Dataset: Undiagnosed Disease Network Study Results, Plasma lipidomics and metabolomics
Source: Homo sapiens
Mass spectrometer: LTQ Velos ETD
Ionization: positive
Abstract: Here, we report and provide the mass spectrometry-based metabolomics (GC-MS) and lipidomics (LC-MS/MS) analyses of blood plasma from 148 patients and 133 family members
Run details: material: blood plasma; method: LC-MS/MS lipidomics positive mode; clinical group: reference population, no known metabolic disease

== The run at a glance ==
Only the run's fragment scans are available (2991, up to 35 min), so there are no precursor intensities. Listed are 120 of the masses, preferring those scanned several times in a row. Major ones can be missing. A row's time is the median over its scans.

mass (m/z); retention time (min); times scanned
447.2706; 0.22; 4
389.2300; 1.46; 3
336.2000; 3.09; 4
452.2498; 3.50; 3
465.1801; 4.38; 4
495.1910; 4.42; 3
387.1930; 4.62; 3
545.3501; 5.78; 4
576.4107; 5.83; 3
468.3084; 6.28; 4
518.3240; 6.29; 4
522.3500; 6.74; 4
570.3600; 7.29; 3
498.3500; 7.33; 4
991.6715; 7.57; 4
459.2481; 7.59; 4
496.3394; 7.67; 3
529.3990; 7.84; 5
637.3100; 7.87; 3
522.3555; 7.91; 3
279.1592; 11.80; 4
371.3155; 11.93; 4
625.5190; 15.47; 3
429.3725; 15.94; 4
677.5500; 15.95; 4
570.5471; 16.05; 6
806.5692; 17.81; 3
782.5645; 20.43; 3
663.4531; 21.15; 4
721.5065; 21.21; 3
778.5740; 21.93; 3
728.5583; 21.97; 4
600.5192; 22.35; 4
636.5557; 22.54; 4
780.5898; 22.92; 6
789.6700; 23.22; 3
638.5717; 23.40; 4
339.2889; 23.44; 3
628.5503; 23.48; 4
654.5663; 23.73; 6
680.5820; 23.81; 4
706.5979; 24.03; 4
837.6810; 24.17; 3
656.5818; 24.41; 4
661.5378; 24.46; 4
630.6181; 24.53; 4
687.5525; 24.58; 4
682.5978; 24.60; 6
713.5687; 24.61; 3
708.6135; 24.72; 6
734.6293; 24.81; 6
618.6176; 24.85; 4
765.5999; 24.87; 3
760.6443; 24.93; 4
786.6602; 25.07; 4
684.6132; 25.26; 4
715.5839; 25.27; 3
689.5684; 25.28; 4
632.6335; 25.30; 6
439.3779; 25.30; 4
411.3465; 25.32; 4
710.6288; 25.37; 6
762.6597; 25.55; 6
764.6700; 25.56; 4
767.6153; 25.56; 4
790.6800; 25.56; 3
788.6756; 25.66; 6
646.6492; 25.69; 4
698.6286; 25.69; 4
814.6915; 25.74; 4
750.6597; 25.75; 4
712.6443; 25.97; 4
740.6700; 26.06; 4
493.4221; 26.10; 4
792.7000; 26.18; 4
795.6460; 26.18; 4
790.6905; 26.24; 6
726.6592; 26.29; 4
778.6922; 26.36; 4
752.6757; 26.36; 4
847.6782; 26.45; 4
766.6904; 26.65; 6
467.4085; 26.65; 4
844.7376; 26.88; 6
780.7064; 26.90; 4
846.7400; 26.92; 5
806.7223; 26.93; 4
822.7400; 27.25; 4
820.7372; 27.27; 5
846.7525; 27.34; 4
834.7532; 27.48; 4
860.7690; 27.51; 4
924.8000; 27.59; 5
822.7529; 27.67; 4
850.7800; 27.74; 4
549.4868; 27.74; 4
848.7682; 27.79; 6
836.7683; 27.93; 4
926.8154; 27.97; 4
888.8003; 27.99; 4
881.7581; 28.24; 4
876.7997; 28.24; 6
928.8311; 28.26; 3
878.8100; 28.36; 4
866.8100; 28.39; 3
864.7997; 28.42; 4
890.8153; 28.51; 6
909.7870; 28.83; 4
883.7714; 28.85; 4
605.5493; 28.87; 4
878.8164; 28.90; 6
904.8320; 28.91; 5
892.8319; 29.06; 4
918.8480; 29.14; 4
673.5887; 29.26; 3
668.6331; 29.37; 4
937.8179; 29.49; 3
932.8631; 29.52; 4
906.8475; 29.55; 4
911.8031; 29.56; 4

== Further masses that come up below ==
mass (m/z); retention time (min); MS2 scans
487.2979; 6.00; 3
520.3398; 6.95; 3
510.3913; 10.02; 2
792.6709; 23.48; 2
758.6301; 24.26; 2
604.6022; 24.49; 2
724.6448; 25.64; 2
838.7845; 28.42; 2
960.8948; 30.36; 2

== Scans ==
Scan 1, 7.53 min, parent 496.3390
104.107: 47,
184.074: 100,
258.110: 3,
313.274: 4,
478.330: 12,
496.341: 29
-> LPC 16:0, C24H50NO7P, [M+H]+; lysophosphatidylcholine by its class-specific fragments. The spectrum gives chain length, not branching or attachment site.
Assigned peaks: 104.107 = C5H14NO+; 184.074 = C5H15NO4P+; 478.330 = C24H49NO6P+ (H2O lost); 496.341 = C24H51NO7P+ (precursor)

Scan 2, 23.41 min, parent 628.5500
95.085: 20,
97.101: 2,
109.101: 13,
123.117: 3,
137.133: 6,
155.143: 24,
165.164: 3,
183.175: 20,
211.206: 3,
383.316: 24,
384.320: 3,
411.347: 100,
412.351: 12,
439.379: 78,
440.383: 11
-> triacylglycerol; TG 34:0; C37H70O6; [M+NH4]+.
Assigned peaks: 95.085 = C7H11+; 109.101 = C8H13+; 137.133 = C10H17+; 155.143 = C10H19O+; 183.175 = C12H23O+; 383.316 = C23H43O4+; 411.347 = C25H47O4+; 439.379 = C27H51O4+

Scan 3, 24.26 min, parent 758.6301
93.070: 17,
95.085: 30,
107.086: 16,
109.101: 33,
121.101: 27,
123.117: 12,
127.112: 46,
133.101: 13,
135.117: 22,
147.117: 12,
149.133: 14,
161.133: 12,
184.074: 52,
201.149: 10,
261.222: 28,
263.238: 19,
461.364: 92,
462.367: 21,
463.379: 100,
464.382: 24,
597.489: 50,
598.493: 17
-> Lipid: TG 44:5 (C47H80O6, [M+NH4]+).
Assigned peaks: 93.070 = C7H9+; 95.085 = C7H11+; 107.086 = C8H11+; 109.101 = C8H13+; 121.101 = C9H13+; 123.117 = C9H15+; 127.112 = C8H15O+; 133.101 = C10H13+; 135.117 = C10H15+; 147.117 = C11H15+; 149.133 = C11H17+; 161.133 = C12H17+; 201.149 = C11H21O3+; 261.222 = C18H29O+; 263.238 = C18H31O+; 461.364 = C29H49O4+; 463.379 = C29H51O4+; 597.489 = C39H65O4+

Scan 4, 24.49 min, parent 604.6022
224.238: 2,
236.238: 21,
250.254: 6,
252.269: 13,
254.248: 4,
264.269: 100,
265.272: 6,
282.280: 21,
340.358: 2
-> Fragments are those of a ceramide. Mass fits Cer 18:1;O2/22:0, C40H79NO3, as [M+H-H2O]+.
Assigned peaks: 236.238 = C16H30N+; 250.254 = C17H32N+; 252.269 = C17H34N+; 264.269 = C18H34N+; 282.280 = C18H36NO+

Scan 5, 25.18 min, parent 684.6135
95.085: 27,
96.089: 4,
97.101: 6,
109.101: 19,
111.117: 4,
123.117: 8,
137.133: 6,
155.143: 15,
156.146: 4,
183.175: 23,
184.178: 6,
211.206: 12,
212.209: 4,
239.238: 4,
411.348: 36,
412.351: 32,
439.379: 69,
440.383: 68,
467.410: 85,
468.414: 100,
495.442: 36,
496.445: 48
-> [M+NH4]+ of TG 38:0, C41H78O6 (rule-based lipid annotation).
Assigned peaks: 95.085 = C7H11+; 97.101 = C7H13+; 109.101 = C8H13+; 123.117 = C9H15+; 137.133 = C10H17+; 155.143 = C10H19O+; 183.175 = C12H23O+; 211.206 = C14H27O+; 239.238 = C16H31O+; 411.348 = C25H47O4+; 439.379 = C27H51O4+; 467.410 = C29H55O4+; 495.442 = C31H59O4+

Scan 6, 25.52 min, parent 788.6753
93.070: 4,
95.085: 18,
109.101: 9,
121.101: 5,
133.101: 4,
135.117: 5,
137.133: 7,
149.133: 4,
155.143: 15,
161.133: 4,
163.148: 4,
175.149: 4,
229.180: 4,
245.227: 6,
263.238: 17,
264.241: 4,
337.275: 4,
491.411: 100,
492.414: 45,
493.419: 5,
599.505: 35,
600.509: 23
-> [M+NH4]+ of TG 46:4, C49H86O6 (rule-based lipid annotation).
Assigned peaks: 95.085 = C7H11+; 109.101 = C8H13+; 121.101 = C9H13+; 135.117 = C10H15+; 137.133 = C10H17+; 155.143 = C10H19O+; 175.149 = C13H19+; 229.180 = C13H25O3+; 245.227 = C18H29+; 263.238 = C18H31O+; 337.275 = C21H37O3+; 491.411 = C31H55O4+; 599.505 = C39H67O4+

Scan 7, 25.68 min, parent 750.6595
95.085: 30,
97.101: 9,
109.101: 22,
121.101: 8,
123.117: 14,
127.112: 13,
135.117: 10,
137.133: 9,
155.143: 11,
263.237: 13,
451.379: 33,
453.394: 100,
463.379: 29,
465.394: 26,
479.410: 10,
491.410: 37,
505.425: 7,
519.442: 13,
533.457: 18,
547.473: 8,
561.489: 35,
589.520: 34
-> Lipid: TG 43:2 (C46H84O6, [M+NH4]+). Only the total of carbons and double bonds is known.
Assigned peaks: 95.085 = C7H11+; 97.101 = C7H13+; 109.101 = C8H13+; 121.101 = C9H13+; 123.117 = C9H15+; 127.112 = C8H15O+; 135.117 = C10H15+; 137.133 = C10H17+; 155.143 = C10H19O+; 263.237 = C18H31O+; 451.379 = C28H51O4+; 453.394 = C28H53O4+; 463.379 = C29H51O4+; 465.394 = C29H53O4+; 479.410 = C30H55O4+; 491.410 = C31H55O4+; 505.425 = C32H57O4+; 519.442 = C33H59O4+; 533.457 = C34H61O4+; 547.473 = C35H63O4+; 561.489 = C36H65O4+; 589.520 = C38H69O4+

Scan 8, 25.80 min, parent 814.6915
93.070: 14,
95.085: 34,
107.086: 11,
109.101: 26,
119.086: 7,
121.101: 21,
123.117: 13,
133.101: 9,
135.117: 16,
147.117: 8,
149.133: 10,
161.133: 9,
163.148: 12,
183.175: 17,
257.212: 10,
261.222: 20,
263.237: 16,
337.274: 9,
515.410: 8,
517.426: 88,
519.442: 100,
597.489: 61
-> triacylglycerol; TG 48:5; C51H88O6; [M+NH4]+.
Assigned peaks: 93.070 = C7H9+; 95.085 = C7H11+; 107.086 = C8H11+; 109.101 = C8H13+; 119.086 = C9H11+; 121.101 = C9H13+; 123.117 = C9H15+; 133.101 = C10H13+; 135.117 = C10H15+; 147.117 = C11H15+; 149.133 = C11H17+; 161.133 = C12H17+; 163.148 = C12H19+; 183.175 = C12H23O+; 257.212 = C15H29O3+; 261.222 = C18H29O+; 263.237 = C18H31O+; 337.274 = C21H37O3+; 515.410 = C33H55O4+; 517.426 = C33H57O4+; 519.442 = C33H59O4+; 597.489 = C39H65O4+

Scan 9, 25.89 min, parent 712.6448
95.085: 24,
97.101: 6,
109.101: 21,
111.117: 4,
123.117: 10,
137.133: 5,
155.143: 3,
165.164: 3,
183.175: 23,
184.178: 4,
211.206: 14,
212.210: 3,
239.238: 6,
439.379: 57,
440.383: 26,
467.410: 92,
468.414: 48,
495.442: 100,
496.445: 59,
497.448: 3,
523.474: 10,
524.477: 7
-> Level 3: TG 40:0 | C43H82O6 | [M+NH4]+.
Assigned peaks: 95.085 = C7H11+; 97.101 = C7H13+; 109.101 = C8H13+; 123.117 = C9H15+; 137.133 = C10H17+; 183.175 = C12H23O+; 211.206 = C14H27O+; 239.238 = C16H31O+; 439.379 = C27H51O4+; 467.410 = C29H55O4+; 495.442 = C31H59O4+; 523.474 = C33H63O4+

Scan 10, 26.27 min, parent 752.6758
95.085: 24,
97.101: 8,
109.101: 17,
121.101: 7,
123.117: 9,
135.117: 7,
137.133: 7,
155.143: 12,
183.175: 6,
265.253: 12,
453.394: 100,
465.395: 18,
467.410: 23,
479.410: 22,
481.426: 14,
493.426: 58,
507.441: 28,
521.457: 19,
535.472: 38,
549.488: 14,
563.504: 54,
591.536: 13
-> Level 3: TG 43:1 | C46H86O6 | [M+NH4]+. Only the total of carbons and double bonds is known.
Assigned peaks: 95.085 = C7H11+; 97.101 = C7H13+; 109.101 = C8H13+; 121.101 = C9H13+; 123.117 = C9H15+; 135.117 = C10H15+; 137.133 = C10H17+; 155.143 = C10H19O+; 183.175 = C12H23O+; 265.253 = C18H33O+; 453.394 = C28H53O4+; 465.395 = C29H53O4+; 467.410 = C29H55O4+; 479.410 = C30H55O4+; 481.426 = C30H57O4+; 493.426 = C31H57O4+; 507.441 = C32H59O4+; 521.457 = C33H61O4+; 535.472 = C34H63O4+; 549.488 = C35H65O4+; 563.504 = C36H67O4+; 591.536 = C38H71O4+

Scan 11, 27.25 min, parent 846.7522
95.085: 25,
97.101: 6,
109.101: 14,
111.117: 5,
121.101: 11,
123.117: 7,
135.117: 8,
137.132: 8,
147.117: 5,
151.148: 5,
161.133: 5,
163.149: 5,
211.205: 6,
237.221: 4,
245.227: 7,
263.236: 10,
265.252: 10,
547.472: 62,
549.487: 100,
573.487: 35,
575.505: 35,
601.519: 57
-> [M+NH4]+ of TG 50:3, C53H96O6 (rule-based lipid annotation). Only the total of carbons and double bonds is known.
Assigned peaks: 95.085 = C7H11+; 97.101 = C7H13+; 109.101 = C8H13+; 111.117 = C8H15+; 121.101 = C9H13+; 123.117 = C9H15+; 135.117 = C10H15+; 137.132 = C10H17+; 147.117 = C11H15+; 151.148 = C11H19+; 161.133 = C12H17+; 163.149 = C12H19+; 211.205 = C14H27O+; 237.221 = C16H29O+; 245.227 = C18H29+; 263.236 = C18H31O+; 265.252 = C18H33O+; 547.472 = C35H63O4+; 549.487 = C35H65O4+; 573.487 = C37H65O4+; 575.505 = C37H67O4+; 601.519 = C39H69O4+

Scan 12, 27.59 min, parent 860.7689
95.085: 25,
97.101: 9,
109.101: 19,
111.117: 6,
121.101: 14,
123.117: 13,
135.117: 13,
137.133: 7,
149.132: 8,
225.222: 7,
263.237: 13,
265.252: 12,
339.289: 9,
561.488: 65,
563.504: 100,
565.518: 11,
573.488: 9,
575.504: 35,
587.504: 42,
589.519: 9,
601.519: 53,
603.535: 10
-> Lipid: TG 51:3 (C54H98O6, [M+NH4]+).
Assigned peaks: 95.085 = C7H11+; 97.101 = C7H13+; 109.101 = C8H13+; 111.117 = C8H15+; 121.101 = C9H13+; 123.117 = C9H15+; 135.117 = C10H15+; 137.133 = C10H17+; 149.132 = C11H17+; 225.222 = C15H29O+; 263.237 = C18H31O+; 265.252 = C18H33O+; 339.289 = C21H39O3+; 561.488 = C36H65O4+; 563.504 = C36H67O4+; 565.518 = C36H69O4+; 573.488 = C37H65O4+; 575.504 = C37H67O4+; 587.504 = C38H67O4+; 589.519 = C38H69O4+; 601.519 = C39H69O4+; 603.535 = C39H71O4+

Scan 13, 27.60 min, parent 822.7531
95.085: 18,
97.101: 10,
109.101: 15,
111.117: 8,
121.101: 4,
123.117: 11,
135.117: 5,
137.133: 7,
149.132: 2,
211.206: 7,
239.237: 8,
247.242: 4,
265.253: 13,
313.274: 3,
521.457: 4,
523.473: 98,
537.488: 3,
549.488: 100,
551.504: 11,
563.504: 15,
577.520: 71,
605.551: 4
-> triacylglycerol; TG 48:1; C51H96O6; [M+NH4]+. Sum composition; the individual chains are not resolved.
Assigned peaks: 95.085 = C7H11+; 97.101 = C7H13+; 109.101 = C8H13+; 111.117 = C8H15+; 121.101 = C9H13+; 123.117 = C9H15+; 135.117 = C10H15+; 137.133 = C10H17+; 211.206 = C14H27O+; 239.237 = C16H31O+; 265.253 = C18H33O+; 521.457 = C33H61O4+; 523.473 = C33H63O4+; 549.488 = C35H65O4+; 551.504 = C35H67O4+; 563.504 = C36H67O4+; 577.520 = C37H69O4+

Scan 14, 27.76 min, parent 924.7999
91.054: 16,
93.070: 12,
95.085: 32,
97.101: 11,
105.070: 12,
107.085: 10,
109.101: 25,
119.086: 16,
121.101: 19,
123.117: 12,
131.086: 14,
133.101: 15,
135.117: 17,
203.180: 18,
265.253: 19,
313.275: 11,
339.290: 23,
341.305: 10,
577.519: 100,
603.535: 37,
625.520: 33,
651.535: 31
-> [M+NH4]+ of TG 56:6, C59H102O6 (rule-based lipid annotation).
Assigned peaks: 91.054 = C7H7+; 93.070 = C7H9+; 95.085 = C7H11+; 97.101 = C7H13+; 105.070 = C8H9+; 107.085 = C8H11+; 109.101 = C8H13+; 119.086 = C9H11+; 121.101 = C9H13+; 123.117 = C9H15+; 131.086 = C10H11+; 133.101 = C10H13+; 135.117 = C10H15+; 203.180 = C15H23+; 265.253 = C18H33O+; 313.275 = C19H37O3+; 339.290 = C21H39O3+; 341.305 = C21H41O3+; 577.519 = C37H69O4+; 603.535 = C39H71O4+; 625.520 = C41H69O4+; 651.535 = C43H71O4+

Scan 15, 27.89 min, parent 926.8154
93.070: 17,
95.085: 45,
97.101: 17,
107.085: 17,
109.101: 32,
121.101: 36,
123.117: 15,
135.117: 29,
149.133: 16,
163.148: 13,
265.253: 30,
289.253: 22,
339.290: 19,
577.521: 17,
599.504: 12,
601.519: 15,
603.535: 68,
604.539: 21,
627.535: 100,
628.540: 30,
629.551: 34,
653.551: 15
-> [M+NH4]+ of TG 56:5, C59H104O6 (rule-based lipid annotation).
Assigned peaks: 93.070 = C7H9+; 95.085 = C7H11+; 97.101 = C7H13+; 107.085 = C8H11+; 109.101 = C8H13+; 121.101 = C9H13+; 123.117 = C9H15+; 135.117 = C10H15+; 149.133 = C11H17+; 163.148 = C12H19+; 265.253 = C18H33O+; 289.253 = C20H33O+; 339.290 = C21H39O3+; 577.521 = C37H69O4+; 599.504 = C39H67O4+; 601.519 = C39H69O4+; 603.535 = C39H71O4+; 627.535 = C41H71O4+; 629.551 = C41H73O4+; 653.551 = C43H73O4+

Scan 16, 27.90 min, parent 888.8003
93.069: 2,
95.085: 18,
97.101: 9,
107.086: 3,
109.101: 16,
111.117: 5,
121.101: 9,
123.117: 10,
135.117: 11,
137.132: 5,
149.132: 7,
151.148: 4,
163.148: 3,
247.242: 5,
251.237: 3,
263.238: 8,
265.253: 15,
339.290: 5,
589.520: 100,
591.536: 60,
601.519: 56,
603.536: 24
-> Level 3: TG 53:3 | C56H102O6 | [M+NH4]+. Only the total of carbons and double bonds is known.
Assigned peaks: 95.085 = C7H11+; 97.101 = C7H13+; 109.101 = C8H13+; 111.117 = C8H15+; 121.101 = C9H13+; 123.117 = C9H15+; 135.117 = C10H15+; 137.132 = C10H17+; 149.132 = C11H17+; 151.148 = C11H19+; 247.242 = C18H31+; 263.238 = C18H31O+; 265.253 = C18H33O+; 339.290 = C21H39O3+; 589.520 = C38H69O4+; 591.536 = C38H71O4+; 601.519 = C39H69O4+; 603.536 = C39H71O4+

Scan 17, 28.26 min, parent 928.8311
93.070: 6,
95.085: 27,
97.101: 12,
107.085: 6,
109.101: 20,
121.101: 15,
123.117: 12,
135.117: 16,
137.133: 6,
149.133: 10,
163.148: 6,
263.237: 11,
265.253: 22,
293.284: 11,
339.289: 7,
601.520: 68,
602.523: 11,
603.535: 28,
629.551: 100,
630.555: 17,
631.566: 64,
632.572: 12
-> Level 3: TG 56:4 | C59H106O6 | [M+NH4]+.
Assigned peaks: 93.070 = C7H9+; 95.085 = C7H11+; 97.101 = C7H13+; 107.085 = C8H11+; 109.101 = C8H13+; 121.101 = C9H13+; 123.117 = C9H15+; 135.117 = C10H15+; 137.133 = C10H17+; 149.133 = C11H17+; 163.148 = C12H19+; 263.237 = C18H31O+; 265.253 = C18H33O+; 293.284 = C20H37O+; 339.289 = C21H39O3+; 601.520 = C39H69O4+; 603.535 = C39H71O4+; 629.551 = C41H73O4+; 631.566 = C41H75O4+

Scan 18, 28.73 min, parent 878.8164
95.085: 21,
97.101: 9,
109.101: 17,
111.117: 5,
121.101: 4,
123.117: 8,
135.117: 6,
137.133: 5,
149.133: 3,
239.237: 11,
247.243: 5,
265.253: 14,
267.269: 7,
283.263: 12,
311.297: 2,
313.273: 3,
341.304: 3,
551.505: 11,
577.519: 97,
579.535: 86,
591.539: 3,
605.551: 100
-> Lipid: TG 52:1 (C55H104O6, [M+NH4]+).
Assigned peaks: 95.085 = C7H11+; 97.101 = C7H13+; 109.101 = C8H13+; 111.117 = C8H15+; 123.117 = C9H15+; 135.117 = C10H15+; 137.133 = C10H17+; 239.237 = C16H31O+; 247.243 = C18H31+; 265.253 = C18H33O+; 267.269 = C18H35O+; 283.263 = C18H35O2+; 551.505 = C35H67O4+; 577.519 = C37H69O4+; 579.535 = C37H71O4+; 605.551 = C39H73O4+

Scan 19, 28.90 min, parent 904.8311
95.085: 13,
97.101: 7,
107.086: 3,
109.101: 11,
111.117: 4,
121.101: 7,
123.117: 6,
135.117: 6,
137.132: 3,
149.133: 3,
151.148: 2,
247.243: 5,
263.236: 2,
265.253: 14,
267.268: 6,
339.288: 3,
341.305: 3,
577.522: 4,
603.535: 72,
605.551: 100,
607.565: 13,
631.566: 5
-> [M+NH4]+ of TG 54:2, C57H106O6 (rule-based lipid annotation).
Assigned peaks: 95.085 = C7H11+; 97.101 = C7H13+; 109.101 = C8H13+; 111.117 = C8H15+; 121.101 = C9H13+; 123.117 = C9H15+; 135.117 = C10H15+; 247.243 = C18H31+; 265.253 = C18H33O+; 267.268 = C18H35O+; 603.535 = C39H71O4+; 605.551 = C39H73O4+; 607.565 = C39H75O4+; 631.566 = C41H75O4+

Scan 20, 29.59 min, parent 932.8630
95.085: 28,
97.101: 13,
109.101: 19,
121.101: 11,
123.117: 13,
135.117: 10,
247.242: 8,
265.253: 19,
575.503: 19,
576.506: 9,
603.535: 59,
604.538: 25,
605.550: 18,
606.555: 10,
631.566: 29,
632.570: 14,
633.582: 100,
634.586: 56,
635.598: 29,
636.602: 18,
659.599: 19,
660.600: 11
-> [M+NH4]+ of TG 56:2, C59H110O6 (rule-based lipid annotation).
Assigned peaks: 95.085 = C7H11+; 97.101 = C7H13+; 109.101 = C8H13+; 121.101 = C9H13+; 123.117 = C9H15+; 135.117 = C10H15+; 247.242 = C18H31+; 265.253 = C18H33O+; 575.503 = C37H67O4+; 603.535 = C39H71O4+; 605.550 = C39H73O4+; 631.566 = C41H75O4+; 633.582 = C41H77O4+; 635.598 = C41H79O4+; 659.599 = C43H79O4+

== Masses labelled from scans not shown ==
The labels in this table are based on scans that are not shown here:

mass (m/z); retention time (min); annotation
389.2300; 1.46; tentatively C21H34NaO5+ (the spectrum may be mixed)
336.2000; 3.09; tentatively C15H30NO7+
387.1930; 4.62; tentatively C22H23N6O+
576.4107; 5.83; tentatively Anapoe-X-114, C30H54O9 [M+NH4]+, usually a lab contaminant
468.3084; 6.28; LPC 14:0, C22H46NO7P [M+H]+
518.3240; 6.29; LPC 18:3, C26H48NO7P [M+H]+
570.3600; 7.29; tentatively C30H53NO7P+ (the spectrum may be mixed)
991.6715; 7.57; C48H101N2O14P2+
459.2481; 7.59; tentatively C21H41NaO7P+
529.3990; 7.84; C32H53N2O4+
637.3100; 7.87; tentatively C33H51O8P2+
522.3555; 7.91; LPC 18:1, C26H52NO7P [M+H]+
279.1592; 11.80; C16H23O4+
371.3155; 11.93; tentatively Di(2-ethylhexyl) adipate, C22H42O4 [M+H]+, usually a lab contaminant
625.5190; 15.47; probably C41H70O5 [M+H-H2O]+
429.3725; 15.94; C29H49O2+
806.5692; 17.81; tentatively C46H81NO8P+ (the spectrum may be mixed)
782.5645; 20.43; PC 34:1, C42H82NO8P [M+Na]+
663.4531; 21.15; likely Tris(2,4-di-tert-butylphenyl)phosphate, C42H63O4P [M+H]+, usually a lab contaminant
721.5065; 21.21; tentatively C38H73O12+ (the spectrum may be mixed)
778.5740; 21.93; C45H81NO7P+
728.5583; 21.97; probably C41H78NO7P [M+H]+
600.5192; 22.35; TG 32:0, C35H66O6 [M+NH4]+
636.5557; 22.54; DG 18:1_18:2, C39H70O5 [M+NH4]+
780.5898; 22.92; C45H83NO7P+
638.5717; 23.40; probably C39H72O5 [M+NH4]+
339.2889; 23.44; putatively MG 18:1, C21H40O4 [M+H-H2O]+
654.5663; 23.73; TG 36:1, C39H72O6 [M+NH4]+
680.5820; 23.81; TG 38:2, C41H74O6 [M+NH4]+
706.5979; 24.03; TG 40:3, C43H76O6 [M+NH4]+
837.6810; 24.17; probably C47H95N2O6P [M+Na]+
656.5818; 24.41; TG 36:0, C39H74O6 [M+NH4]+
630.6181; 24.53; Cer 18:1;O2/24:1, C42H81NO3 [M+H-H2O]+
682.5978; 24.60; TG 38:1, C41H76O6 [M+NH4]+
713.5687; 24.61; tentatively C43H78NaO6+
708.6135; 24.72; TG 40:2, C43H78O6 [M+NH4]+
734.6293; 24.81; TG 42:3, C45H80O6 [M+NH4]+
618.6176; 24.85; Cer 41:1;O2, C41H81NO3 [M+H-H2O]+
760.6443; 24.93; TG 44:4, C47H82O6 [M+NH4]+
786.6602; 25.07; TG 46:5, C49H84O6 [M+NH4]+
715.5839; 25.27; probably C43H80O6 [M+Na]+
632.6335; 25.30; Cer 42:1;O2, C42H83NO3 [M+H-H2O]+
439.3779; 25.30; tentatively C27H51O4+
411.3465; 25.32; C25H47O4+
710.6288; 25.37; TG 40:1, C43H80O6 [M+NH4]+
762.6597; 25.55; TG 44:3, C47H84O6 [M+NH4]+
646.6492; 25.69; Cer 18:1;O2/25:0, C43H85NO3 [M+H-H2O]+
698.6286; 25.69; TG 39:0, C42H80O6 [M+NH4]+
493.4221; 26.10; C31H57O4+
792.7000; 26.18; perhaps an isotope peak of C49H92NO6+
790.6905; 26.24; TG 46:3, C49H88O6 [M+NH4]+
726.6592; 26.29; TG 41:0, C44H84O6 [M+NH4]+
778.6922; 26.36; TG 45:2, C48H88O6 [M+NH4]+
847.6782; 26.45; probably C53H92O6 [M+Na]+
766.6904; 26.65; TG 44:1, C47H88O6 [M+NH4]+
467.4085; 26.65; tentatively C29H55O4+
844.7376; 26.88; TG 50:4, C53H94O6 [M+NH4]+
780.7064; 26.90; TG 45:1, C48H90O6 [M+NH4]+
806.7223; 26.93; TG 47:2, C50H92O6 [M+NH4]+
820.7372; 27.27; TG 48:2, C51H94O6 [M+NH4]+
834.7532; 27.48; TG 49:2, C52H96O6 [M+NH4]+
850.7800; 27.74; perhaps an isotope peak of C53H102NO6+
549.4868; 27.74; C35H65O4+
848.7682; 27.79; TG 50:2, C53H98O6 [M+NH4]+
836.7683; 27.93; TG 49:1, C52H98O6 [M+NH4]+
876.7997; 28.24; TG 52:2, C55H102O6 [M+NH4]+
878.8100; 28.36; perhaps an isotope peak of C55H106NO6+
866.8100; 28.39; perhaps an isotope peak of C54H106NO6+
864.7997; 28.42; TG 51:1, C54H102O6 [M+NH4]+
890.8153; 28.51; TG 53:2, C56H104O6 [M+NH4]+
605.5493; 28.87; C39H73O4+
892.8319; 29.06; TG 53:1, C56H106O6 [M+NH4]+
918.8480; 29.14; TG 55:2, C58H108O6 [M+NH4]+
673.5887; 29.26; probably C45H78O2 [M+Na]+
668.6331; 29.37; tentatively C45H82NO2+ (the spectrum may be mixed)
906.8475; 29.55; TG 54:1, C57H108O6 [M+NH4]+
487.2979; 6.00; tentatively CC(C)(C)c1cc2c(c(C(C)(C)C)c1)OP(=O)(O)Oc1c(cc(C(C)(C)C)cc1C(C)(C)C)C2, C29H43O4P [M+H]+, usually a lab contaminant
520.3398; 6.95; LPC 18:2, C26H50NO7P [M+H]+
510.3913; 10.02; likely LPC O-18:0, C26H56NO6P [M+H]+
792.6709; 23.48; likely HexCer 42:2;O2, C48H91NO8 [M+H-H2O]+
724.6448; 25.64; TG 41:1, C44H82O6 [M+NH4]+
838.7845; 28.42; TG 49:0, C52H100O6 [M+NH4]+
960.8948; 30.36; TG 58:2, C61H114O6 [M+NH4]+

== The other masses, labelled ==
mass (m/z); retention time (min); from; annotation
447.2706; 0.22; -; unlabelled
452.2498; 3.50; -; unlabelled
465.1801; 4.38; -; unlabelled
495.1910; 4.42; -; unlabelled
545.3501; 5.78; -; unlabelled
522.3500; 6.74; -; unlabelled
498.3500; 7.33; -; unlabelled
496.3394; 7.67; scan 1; LPC 16:0, C24H50NO7P [M+H]+
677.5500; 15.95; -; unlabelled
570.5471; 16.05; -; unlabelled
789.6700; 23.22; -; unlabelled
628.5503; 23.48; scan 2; TG 34:0, C37H70O6 [M+NH4]+
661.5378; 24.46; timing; probably [M+Na]+ of the molecule that gives 656.5818 (TG 36:0)
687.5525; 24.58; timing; probably [M+Na]+ of the molecule that gives 682.5978 (TG 38:1)
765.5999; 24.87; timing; probably [M+Na]+ of the molecule that gives 760.6443 (TG 44:4)
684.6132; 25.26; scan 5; TG 38:0, C41H78O6 [M+NH4]+
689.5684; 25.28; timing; probably [M+Na]+ of the molecule that gives 684.6132 (TG 38:0)
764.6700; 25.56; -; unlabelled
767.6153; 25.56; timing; probably [M+Na]+ of the molecule that gives 762.6597 (TG 44:3)
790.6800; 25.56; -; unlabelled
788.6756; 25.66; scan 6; TG 46:4, C49H86O6 [M+NH4]+
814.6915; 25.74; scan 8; TG 48:5, C51H88O6 [M+NH4]+
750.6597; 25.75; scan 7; TG 43:2, C46H84O6 [M+NH4]+
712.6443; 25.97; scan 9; TG 40:0, C43H82O6 [M+NH4]+
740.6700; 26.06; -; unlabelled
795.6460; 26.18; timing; probably [M+Na]+ of the molecule that gives 790.6905 (TG 46:3)
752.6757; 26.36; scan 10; TG 43:1, C46H86O6 [M+NH4]+
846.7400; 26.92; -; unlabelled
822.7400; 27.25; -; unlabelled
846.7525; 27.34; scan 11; TG 50:3, C53H96O6 [M+NH4]+
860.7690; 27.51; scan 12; TG 51:3, C54H98O6 [M+NH4]+
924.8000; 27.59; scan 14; TG 56:6, C59H102O6 [M+NH4]+
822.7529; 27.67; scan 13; TG 48:1, C51H96O6 [M+NH4]+
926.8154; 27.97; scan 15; TG 56:5, C59H104O6 [M+NH4]+
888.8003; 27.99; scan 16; TG 53:3, C56H102O6 [M+NH4]+
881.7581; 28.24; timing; probably [M+Na]+ of the molecule that gives 876.7997 (TG 52:2)
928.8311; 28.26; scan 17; TG 56:4, C59H106O6 [M+NH4]+
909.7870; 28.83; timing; probably [M+Na]+ of the molecule that gives 904.8320 (TG 54:2)
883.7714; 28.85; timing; probably [M+Na]+ of the molecule that gives 878.8164 (TG 52:1)
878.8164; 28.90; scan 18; TG 52:1, C55H104O6 [M+NH4]+
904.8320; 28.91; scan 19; TG 54:2, C57H106O6 [M+NH4]+
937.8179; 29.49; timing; probably [M+Na]+ of the molecule that gives 932.8631 (TG 56:2)
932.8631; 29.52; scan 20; TG 56:2, C59H110O6 [M+NH4]+
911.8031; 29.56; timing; probably [M+Na]+ of the molecule that gives 906.8475 (TG 54:1)
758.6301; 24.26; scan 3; TG 44:5, C47H80O6 [M+NH4]+
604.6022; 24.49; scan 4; Cer 18:1;O2/22:0, C40H79NO3 [M+H-H2O]+

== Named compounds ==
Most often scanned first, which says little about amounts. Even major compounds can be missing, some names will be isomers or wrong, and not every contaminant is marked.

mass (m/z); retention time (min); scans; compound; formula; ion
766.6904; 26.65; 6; TG 44:1; C47H88O6; [M+NH4]+
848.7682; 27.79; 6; TG 50:2; C53H98O6; [M+NH4]+
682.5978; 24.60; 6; TG 38:1; C41H76O6; [M+NH4]+
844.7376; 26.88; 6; TG 50:4; C53H94O6; [M+NH4]+
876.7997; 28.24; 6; TG 52:2; C55H102O6; [M+NH4]+
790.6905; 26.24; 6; TG 46:3; C49H88O6; [M+NH4]+
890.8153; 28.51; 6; TG 53:2; C56H104O6; [M+NH4]+
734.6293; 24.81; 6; TG 42:3; C45H80O6; [M+NH4]+
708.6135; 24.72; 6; TG 40:2; C43H78O6; [M+NH4]+
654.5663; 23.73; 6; TG 36:1; C39H72O6; [M+NH4]+
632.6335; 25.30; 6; Cer 42:1;O2; C42H83NO3; [M+H-H2O]+
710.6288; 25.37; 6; TG 40:1; C43H80O6; [M+NH4]+
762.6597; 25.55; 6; TG 44:3; C47H84O6; [M+NH4]+
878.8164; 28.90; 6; TG 52:1; C55H104O6; [M+NH4]+
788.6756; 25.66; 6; TG 46:4; C49H86O6; [M+NH4]+
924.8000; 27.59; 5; TG 56:6; C59H102O6; [M+NH4]+
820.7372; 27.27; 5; TG 48:2; C51H94O6; [M+NH4]+
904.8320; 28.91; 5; TG 54:2; C57H106O6; [M+NH4]+
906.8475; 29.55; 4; TG 54:1; C57H108O6; [M+NH4]+
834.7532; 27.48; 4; TG 49:2; C52H96O6; [M+NH4]+
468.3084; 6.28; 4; LPC 14:0; C22H46NO7P; [M+H]+
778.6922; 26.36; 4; TG 45:2; C48H88O6; [M+NH4]+
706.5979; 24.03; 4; TG 40:3; C43H76O6; [M+NH4]+
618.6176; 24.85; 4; Cer 41:1;O2; C41H81NO3; [M+H-H2O]+
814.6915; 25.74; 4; TG 48:5; C51H88O6; [M+NH4]+
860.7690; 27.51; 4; TG 51:3; C54H98O6; [M+NH4]+
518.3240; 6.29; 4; LPC 18:3; C26H48NO7P; [M+H]+
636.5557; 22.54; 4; DG 18:1_18:2; C39H70O5; [M+NH4]+
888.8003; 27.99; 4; TG 53:3; C56H102O6; [M+NH4]+
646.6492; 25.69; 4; Cer 18:1;O2/25:0; C43H85NO3; [M+H-H2O]+
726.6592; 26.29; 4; TG 41:0; C44H84O6; [M+NH4]+
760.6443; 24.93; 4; TG 44:4; C47H82O6; [M+NH4]+
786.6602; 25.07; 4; TG 46:5; C49H84O6; [M+NH4]+
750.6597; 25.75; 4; TG 43:2; C46H84O6; [M+NH4]+
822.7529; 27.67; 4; TG 48:1; C51H96O6; [M+NH4]+
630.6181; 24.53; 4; Cer 18:1;O2/24:1; C42H81NO3; [M+H-H2O]+
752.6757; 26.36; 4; TG 43:1; C46H86O6; [M+NH4]+
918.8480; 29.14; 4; TG 55:2; C58H108O6; [M+NH4]+
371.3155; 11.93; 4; tentatively Di(2-ethylhexyl) adipate, usually a lab contaminant; C22H42O4; [M+H]+
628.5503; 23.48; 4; TG 34:0; C37H70O6; [M+NH4]+
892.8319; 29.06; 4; TG 53:1; C56H106O6; [M+NH4]+
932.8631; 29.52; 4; TG 56:2; C59H110O6; [M+NH4]+
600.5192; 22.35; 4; TG 32:0; C35H66O6; [M+NH4]+
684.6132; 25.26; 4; TG 38:0; C41H78O6; [M+NH4]+
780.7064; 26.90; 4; TG 45:1; C48H90O6; [M+NH4]+
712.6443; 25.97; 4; TG 40:0; C43H82O6; [M+NH4]+
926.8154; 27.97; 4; TG 56:5; C59H104O6; [M+NH4]+
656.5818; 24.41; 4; TG 36:0; C39H74O6; [M+NH4]+
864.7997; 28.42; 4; TG 51:1; C54H102O6; [M+NH4]+
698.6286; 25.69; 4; TG 39:0; C42H80O6; [M+NH4]+
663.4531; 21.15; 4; likely Tris(2,4-di-tert-butylphenyl)phosphate, usually a lab contaminant; C42H63O4P; [M+H]+
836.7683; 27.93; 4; TG 49:1; C52H98O6; [M+NH4]+
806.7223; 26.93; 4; TG 47:2; C50H92O6; [M+NH4]+
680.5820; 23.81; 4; TG 38:2; C41H74O6; [M+NH4]+
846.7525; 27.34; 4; TG 50:3; C53H96O6; [M+NH4]+
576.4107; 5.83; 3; tentatively Anapoe-X-114, usually a lab contaminant; C30H54O9; [M+NH4]+
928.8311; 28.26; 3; TG 56:4; C59H106O6; [M+NH4]+
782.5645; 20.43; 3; PC 34:1; C42H82NO8P; [M+Na]+
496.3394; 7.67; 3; LPC 16:0; C24H50NO7P; [M+H]+
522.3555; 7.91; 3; LPC 18:1; C26H52NO7P; [M+H]+
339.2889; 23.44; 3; putatively MG 18:1; C21H40O4; [M+H-H2O]+
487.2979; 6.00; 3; tentatively CC(C)(C)c1cc2c(c(C(C)(C)C)c1)OP(=O)(O)Oc1c(cc(C(C)(C)C)cc1C(C)(C)C)C2, usually a lab contaminant; C29H43O4P; [M+H]+
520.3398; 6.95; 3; LPC 18:2; C26H50NO7P; [M+H]+
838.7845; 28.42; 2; TG 49:0; C52H100O6; [M+NH4]+
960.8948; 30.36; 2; TG 58:2; C61H114O6; [M+NH4]+
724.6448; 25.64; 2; TG 41:1; C44H82O6; [M+NH4]+
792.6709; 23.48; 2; likely HexCer 42:2;O2; C48H91NO8; [M+H-H2O]+
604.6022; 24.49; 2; Cer 18:1;O2/22:0; C40H79NO3; [M+H-H2O]+
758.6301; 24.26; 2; TG 44:5; C47H80O6; [M+NH4]+
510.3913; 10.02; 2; likely LPC O-18:0; C26H56NO6P; [M+H]+